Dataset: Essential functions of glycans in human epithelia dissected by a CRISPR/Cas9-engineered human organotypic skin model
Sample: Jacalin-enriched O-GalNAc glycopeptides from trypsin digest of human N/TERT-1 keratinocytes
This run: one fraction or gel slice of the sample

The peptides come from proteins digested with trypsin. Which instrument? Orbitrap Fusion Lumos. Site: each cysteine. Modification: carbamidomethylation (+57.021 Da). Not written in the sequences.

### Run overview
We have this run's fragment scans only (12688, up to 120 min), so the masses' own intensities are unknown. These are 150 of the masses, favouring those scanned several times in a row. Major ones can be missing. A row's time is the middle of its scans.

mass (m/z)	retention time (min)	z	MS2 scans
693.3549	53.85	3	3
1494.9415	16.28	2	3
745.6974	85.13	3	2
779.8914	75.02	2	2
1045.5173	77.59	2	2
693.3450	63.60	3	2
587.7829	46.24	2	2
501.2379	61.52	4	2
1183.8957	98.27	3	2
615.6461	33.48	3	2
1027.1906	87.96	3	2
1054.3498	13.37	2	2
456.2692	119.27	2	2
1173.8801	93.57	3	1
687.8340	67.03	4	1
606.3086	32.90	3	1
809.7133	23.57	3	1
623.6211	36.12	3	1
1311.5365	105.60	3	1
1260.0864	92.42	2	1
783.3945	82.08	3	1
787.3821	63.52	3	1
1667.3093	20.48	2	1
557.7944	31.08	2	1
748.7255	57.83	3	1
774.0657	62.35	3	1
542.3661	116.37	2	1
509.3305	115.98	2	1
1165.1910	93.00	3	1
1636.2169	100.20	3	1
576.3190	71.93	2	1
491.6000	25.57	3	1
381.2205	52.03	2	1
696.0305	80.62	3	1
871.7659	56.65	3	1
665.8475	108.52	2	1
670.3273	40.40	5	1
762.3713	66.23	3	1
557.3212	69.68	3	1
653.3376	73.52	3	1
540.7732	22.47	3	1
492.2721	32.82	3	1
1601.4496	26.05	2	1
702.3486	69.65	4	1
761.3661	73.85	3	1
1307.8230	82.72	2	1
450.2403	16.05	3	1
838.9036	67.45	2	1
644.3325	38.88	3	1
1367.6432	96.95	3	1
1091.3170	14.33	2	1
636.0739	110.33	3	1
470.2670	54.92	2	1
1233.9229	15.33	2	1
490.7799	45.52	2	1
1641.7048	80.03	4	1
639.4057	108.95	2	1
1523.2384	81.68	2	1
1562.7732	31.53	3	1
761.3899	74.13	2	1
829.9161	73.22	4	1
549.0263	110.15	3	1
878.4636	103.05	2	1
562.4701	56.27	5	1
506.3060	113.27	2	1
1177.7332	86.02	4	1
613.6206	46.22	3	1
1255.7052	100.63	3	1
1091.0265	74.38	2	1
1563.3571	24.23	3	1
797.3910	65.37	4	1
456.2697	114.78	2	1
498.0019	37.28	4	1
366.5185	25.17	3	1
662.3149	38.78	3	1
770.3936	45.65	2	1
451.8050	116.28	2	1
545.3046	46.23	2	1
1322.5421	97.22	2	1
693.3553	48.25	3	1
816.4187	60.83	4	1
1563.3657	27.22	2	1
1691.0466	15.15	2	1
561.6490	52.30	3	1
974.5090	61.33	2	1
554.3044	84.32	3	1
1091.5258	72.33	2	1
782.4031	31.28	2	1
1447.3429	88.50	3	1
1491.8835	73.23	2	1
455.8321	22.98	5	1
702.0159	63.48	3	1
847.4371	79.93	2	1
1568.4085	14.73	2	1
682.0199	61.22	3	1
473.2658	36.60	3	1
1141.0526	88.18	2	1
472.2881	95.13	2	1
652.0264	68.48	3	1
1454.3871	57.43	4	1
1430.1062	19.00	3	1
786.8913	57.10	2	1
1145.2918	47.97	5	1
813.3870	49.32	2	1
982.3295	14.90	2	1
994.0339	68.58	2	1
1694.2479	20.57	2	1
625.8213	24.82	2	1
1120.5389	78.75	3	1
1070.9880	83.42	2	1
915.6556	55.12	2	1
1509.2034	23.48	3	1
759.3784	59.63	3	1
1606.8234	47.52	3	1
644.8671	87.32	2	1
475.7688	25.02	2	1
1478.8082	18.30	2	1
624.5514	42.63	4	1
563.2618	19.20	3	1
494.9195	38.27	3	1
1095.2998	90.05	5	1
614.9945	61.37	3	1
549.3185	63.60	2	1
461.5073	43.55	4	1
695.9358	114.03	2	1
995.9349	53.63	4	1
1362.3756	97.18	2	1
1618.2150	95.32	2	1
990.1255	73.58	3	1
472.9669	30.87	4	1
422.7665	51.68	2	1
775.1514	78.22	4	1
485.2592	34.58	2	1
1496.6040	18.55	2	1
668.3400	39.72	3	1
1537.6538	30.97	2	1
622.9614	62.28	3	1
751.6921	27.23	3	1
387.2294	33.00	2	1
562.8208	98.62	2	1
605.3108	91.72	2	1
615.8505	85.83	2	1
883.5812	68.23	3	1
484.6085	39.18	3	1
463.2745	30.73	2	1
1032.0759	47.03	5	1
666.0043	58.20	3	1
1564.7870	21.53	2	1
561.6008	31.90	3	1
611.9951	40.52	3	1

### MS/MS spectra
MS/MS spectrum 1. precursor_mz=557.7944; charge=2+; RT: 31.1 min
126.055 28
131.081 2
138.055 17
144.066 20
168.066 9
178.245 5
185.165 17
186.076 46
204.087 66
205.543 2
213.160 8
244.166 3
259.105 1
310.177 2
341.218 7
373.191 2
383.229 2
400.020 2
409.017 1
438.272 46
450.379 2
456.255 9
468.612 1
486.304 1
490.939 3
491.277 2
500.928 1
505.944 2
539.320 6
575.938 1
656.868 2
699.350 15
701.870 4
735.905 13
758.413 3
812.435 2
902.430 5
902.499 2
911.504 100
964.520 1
Explained peaks: y2 +PK 244.17; y3 +P 341.22; y4 +P 438.27; y5 +T 539.32; y6 +C 699.35; y7 +L 812.44; b2 +VL 213.16; b3 +C 373.19; a2 185.17; ox HexNAc fragment 138.06; ox HexNAc fragment 144.07; ox HexNAc-2H2O 168.07; ox HexNAc-H2O 186.08; ox HexNAc 204.09; Y0++ 456.26; Y0 911.50
Shortlist:
  VLCT(+203.08)PPPK (high, 90%)

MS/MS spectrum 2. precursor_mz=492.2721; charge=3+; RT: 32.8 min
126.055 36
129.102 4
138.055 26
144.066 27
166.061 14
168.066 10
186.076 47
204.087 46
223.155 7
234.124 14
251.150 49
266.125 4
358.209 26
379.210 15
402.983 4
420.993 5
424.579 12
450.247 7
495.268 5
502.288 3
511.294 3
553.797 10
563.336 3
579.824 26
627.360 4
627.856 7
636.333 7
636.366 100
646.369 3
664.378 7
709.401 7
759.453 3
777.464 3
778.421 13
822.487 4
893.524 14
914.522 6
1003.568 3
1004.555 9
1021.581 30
Explained peaks: y3 +PNK 358.21; y4 +H 495.27; y6 +TL 709.40; y7 +I 822.49; y8 +A 893.52; y9 +Q 1021.58; y9++ 511.29; y10++ +H 579.82; b2 +IH 251.15; b3 +Q 379.21; b4 +A 450.25; b5 +I 563.34; b6 +T 664.38; b7 +L 777.46; b8 +H 914.52; y1-H2O 129.10; y9-H2O 1003.57; y9-NH3 1004.56; y9-H2O++ 502.29; b6-H2O 646.37; b7-H2O 759.45; a2 223.16; ox HexNAc fragment 138.06; ox HexNAc fragment 144.07; ox HexNAc-2H2O 168.07; ox HexNAc-H2O 186.08; ox HexNAc 204.09; Y0+++ 424.58; Y0++ 636.37; internal HQ 266.13
Shortlist:
  IHQAIT(+203.08)LHPNK (high, 90%)

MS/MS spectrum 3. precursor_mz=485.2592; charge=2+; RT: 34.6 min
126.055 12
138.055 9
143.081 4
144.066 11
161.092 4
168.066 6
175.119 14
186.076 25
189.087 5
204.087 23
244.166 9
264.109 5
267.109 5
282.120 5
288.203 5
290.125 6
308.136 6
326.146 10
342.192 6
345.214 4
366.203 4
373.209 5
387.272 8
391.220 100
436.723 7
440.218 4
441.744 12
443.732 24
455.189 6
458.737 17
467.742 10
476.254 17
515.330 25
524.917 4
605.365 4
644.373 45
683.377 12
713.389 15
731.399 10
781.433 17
Explained peaks: y1 +R 175.12; y2 +L 288.20; y3 +V 387.27; y4 +Q 515.33; y5 +E 644.37; y6 +H 781.43; y6++ 391.22; y7++ +T 441.74; b2 +ST 189.09; b3 +H 326.15; b4 +E 455.19; b3-H2O 308.14; a2 161.09; p-H2O++ 476.25; internal HE 267.11
Shortlist:
  STHEQVLR (very high, 99%)

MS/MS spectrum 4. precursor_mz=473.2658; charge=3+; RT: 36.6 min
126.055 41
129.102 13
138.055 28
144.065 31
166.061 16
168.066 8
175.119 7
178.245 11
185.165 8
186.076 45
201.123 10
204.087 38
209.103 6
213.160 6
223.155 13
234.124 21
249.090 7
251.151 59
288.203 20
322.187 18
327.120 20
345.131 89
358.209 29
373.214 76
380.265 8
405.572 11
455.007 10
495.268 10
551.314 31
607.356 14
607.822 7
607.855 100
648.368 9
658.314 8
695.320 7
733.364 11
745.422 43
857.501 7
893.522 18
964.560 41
Explained peaks: y3 +PNK 358.21; y4 +H 495.27; y8 893.52; y9 +A 964.56; y10++ +H 551.31; b2 +IH 251.15; b3 +A 322.19; b6 +AIT 607.36; b8 +LH 857.50; y1-H2O 129.10; a2 223.16; ox HexNAc fragment 138.06; ox HexNAc fragment 144.07; ox HexNAc-2H2O 168.07; ox HexNAc-H2O 186.08; ox HexNAc 204.09; Y0+++ 405.57; Y0++ 607.86; internal HA 209.10
Shortlist:
  IHAAIT(+203.08)LHPNK (high, 90%)

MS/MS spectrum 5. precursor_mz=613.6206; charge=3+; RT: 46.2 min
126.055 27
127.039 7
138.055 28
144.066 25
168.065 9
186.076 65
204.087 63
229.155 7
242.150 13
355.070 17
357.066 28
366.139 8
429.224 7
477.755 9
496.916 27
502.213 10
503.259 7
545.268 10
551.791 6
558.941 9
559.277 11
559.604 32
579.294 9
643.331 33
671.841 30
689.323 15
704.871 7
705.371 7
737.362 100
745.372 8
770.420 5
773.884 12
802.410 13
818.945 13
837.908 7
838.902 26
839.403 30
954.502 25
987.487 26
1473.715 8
Explained peaks: y5 545.27; y7 +PK 770.42; y8++ +S 429.22; y9 +P 954.50; y9++ 477.76; y12++ +PSF 643.33; y13++ +G 671.84; b5-H2O 502.21; ox HexNAc fragment 138.06; ox HexNAc fragment 144.07; ox HexNAc-2H2O 168.07; ox HexNAc-H2O 186.08; ox HexNAc 204.09; ox HexHexNAc 366.14; Y1+++ 559.60; Y0++ 737.36; Y1++ 838.90; Y0 1473.72; Y1++ isotope 839.40
Shortlist:
  MGPSFPSPKPGSER with O-linked sugar of composition HexNAc1Hex1 (+365.132 Da) (unlocalised) (high, 90%)

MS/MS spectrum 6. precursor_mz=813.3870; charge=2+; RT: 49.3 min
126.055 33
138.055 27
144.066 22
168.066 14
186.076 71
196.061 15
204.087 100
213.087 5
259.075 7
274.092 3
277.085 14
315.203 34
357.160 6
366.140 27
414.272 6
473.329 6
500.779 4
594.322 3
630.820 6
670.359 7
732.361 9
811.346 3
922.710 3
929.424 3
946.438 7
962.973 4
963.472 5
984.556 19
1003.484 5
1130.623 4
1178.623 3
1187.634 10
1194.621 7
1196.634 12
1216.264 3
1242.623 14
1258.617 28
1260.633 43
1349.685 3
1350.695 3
Explained peaks: no assignments
Shortlist: none found

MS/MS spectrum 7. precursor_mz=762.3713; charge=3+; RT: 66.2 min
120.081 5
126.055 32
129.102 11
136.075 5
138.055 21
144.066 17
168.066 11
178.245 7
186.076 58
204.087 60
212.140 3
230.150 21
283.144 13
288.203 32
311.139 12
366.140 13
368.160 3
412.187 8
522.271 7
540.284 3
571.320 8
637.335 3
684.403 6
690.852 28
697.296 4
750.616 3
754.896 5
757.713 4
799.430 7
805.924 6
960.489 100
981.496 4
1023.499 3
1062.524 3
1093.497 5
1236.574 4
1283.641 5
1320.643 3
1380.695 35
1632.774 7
Explained peaks: y2 +LR 288.20; y5 +PAD 571.32; y6 +I 684.40; y7 +D 799.43; y11 1283.64; y12 +P 1380.70; y12++ 690.85; y13++ +K 754.90; b2 +FY 311.14; b3 +T 412.19; b4 +K 540.28; b5 +P 637.34; b10 1236.57; b14 1632.77; b4-H2O 522.27; a2 283.14; ox HexNAc fragment 138.06; ox HexNAc fragment 144.07; ox HexNAc-2H2O 168.07; ox HexNAc-H2O 186.08; ox HexNAc 204.09; ox HexHexNAc 366.14; Y0++ 960.49; internal TK-H2O 212.14; internal TK 230.15; internal PPQCVD 697.30; imm. F 120.08; imm. Y 136.08
Shortlist:
  FYT(+365.13)KPPQCVDIPADLR (high, 90%)

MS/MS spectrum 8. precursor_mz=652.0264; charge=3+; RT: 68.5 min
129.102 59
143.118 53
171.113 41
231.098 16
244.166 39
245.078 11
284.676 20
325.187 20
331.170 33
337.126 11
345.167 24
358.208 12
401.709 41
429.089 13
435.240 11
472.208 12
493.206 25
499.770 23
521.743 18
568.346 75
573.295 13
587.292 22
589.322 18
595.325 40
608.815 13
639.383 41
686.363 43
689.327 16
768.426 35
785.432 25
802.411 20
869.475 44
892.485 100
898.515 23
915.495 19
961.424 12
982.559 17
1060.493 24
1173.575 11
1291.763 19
Explained peaks: y2 +PK 244.17; y3 +N 358.21; y5 +PL 568.35; y5++ 284.68; y6 +A 639.38; y7 +E 768.43; y8 +T 869.48; y8++ 435.24; y9 +L 982.56; y12 +PVL 1291.76; y16++ 892.49; y16+++ 595.33; b2 +VA 171.11; y1-H2O 129.10; a2 143.12; internal TE 231.10; internal PLN 325.19; internal PEEH 493.21; internal PEEHPV 689.33
Shortlist:
  VAPEEHPVLLTEAPLNPK (high, 95%)

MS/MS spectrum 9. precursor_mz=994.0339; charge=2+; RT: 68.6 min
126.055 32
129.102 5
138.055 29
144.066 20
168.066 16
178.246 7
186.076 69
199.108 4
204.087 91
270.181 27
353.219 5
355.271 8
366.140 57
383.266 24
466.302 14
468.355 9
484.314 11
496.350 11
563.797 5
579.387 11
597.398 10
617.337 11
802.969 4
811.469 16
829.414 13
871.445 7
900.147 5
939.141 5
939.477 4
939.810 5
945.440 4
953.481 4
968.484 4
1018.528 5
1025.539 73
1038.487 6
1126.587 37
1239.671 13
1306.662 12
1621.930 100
Explained peaks: y6 617.34; y8 +PD 829.41; y10 +PV 1025.54; y11 +T 1126.59; y11++ 563.80; y12 +I 1239.67; b3 +LGV 270.18; b4 +L 383.27; b5 +I 496.35; b6 +T 597.40; b6-H2O 579.39; a4 355.27; a5 468.36; ox HexNAc fragment 138.06; ox HexNAc fragment 144.07; ox HexNAc-2H2O 168.07; ox HexNAc-H2O 186.08; ox HexNAc 204.09; ox HexHexNAc 366.14; Y0++ 811.47; Y0 1621.93; internal TP 199.11
Shortlist:
  LGVLITPVPDAQAATR + O-linked sugar of composition HexNAc1Hex1 (+365.132 Da) (site open) (high, 90%)

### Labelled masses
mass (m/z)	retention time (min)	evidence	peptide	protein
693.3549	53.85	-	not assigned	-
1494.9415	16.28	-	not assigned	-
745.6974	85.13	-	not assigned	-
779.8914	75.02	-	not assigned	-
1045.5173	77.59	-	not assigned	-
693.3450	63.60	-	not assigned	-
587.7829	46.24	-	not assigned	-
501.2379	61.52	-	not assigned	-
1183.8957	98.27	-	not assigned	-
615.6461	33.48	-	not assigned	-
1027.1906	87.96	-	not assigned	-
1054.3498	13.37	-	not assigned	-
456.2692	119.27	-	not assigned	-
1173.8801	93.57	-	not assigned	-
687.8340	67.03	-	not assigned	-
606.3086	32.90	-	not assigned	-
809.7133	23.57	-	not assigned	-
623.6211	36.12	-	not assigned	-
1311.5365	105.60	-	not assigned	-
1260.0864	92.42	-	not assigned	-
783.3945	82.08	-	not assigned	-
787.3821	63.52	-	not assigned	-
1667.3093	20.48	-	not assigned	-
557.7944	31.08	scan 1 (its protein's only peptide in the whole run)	VLCT(+203.08)PPPK	CD46 (rests on one peptide)
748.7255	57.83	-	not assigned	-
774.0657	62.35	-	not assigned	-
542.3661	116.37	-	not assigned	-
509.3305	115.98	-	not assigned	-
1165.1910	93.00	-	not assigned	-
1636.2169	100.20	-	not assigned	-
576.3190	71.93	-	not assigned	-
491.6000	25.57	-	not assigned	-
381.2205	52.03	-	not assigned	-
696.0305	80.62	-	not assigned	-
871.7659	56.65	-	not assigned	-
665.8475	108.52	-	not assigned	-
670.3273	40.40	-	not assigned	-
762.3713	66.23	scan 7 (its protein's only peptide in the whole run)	FYT(+365.13)KPPQCVDIPADLR	SFRP1 (rests on one peptide)
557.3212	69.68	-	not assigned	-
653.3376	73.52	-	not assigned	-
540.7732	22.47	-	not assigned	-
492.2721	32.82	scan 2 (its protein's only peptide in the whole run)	IHQAIT(+203.08)LHPNK	CHSY1 (rests on one peptide)
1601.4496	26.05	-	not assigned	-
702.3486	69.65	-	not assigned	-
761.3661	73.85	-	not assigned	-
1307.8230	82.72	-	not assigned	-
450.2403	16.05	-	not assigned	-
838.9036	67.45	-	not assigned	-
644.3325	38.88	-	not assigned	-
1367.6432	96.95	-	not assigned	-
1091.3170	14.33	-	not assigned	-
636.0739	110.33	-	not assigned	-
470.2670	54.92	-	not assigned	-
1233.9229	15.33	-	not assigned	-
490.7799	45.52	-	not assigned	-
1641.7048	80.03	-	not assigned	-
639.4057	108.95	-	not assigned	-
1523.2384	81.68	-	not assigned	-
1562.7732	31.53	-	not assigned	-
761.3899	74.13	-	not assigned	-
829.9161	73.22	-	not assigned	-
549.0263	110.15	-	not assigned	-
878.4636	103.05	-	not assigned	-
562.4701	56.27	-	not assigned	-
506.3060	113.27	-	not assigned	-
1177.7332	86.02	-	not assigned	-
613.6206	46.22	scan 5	MGPSFPSPKPGSER plus O-linked sugar of composition HexNAc1Hex1 (+365.132 Da), site not determined	NECTIN2
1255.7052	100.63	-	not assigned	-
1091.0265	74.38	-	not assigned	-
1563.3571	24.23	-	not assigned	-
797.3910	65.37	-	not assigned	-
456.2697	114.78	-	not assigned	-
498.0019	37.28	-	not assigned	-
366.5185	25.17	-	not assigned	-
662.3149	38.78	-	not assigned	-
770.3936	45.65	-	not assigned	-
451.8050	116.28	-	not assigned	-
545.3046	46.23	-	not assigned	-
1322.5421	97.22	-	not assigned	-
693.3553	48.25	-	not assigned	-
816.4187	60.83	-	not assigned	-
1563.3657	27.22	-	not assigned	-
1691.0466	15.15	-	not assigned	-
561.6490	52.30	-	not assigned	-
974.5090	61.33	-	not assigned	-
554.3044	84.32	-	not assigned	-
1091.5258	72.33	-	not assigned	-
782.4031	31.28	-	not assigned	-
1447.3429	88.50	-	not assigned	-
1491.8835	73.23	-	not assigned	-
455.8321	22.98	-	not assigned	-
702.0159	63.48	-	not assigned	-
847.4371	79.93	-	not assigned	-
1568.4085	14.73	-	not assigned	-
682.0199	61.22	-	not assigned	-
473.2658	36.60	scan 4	IHAAIT(+203.08)LHPNK	CHSY3
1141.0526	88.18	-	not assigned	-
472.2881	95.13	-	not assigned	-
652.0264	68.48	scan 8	VAPEEHPVLLTEAPLNPK	ACTG1 (or a close relative)
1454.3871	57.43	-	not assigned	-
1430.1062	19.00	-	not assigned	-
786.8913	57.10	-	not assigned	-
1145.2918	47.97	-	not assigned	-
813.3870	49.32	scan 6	not assigned	-
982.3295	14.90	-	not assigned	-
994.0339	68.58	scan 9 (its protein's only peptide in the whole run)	LGVLITPVPDAQAATR plus O-linked sugar of composition HexNAc1Hex1 (+365.132 Da), site not determined	CX3CL1 (rests on one peptide)
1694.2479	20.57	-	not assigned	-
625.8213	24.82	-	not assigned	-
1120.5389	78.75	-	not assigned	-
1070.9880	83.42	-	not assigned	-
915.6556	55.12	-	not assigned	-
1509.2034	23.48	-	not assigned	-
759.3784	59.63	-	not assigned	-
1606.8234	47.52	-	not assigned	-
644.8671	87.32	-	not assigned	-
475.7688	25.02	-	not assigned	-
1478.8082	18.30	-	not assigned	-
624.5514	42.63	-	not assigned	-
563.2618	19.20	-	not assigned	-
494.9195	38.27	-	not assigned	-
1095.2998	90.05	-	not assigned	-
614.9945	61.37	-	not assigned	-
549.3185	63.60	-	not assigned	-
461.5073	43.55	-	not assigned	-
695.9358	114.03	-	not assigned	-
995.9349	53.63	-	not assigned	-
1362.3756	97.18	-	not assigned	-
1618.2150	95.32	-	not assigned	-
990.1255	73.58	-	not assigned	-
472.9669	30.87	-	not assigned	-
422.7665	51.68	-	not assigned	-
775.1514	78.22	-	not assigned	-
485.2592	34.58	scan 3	STHEQVLR	KRT14 (or a close relative)
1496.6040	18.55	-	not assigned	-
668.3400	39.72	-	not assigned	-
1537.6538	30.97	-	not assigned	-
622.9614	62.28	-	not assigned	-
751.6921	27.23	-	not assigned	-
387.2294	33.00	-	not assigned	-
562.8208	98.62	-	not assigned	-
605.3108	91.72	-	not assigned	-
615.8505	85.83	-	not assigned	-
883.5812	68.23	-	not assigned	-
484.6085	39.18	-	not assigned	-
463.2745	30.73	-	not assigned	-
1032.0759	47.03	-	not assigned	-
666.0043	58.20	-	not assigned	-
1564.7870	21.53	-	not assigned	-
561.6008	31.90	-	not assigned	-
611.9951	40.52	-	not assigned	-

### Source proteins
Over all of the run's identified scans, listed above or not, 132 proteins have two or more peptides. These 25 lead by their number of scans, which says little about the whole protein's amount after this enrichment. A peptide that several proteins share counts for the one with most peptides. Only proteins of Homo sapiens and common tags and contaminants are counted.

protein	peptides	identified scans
Actin, cytoplasmic 2 (ACTG1, P63261) (or a close relative)	14	29
Keratin, type II cytoskeletal 5 (KRT5, P13647)	17	24
Nucleobindin-2 (NUCB2, P80303)	3	21
Keratin, type I cytoskeletal 14 (KRT14, P02533)	17	20
Golgi integral membrane protein 4 (GOLIM4, O00461)	6	18
Alpha-1,3-mannosyl-glycoprotein 2-beta-N-acetylglucosaminyltransferase (MGAT1, P26572)	4	18
Putative divalent cation/proton antiporter TMEM165 (TMEM165, Q9HC07)	4	15
Prosaposin (PSAP, P07602)	5	14
Glucosidase 2 subunit beta (PRKCSH, P14314)	4	14
Matrix metalloproteinase-14 (MMP14, P50281)	3	14
Dermatan-sulfate epimerase (DSE, Q9UL01)	2	14
Fibronectin (FN1, P02751)	8	12
Polypeptide N-acetylgalactosaminyltransferase 5 (GALNT5, Q7Z7M9)	6	12
Endoplasmic reticulum chaperone BiP (HSPA5, P11021)	8	11
Protein disulfide-isomerase (P4HB, P07237)	9	10
Transport and Golgi organization protein 1 homolog (MIA3, Q5JRA6)	5	10
Protein-tyrosine sulfotransferase 2 (TPST2, O60704)	3	10
Plectin (PLEC, Q15149)	9	9
Endoplasmic reticulum mannosyl-oligosaccharide 1,2-alpha-mannosidase (MAN1B1, Q9UKM7)	5	9
Neuronal vesicle trafficking-associated protein 1 (NSG1, P42857)	3	9
Discoidin, CUB and LCCL domain-containing protein 2 (DCBLD2, Q96PD2)	3	9
Polypeptide N-acetylgalactosaminyltransferase 2 (GALNT2, Q10471)	2	9
Keratin, type I cytoskeletal 17 (KRT17, Q04695)	7	8
Agrin (AGRN, O00468)	4	8
Glypican-1 (GPC1, P35052)	3	8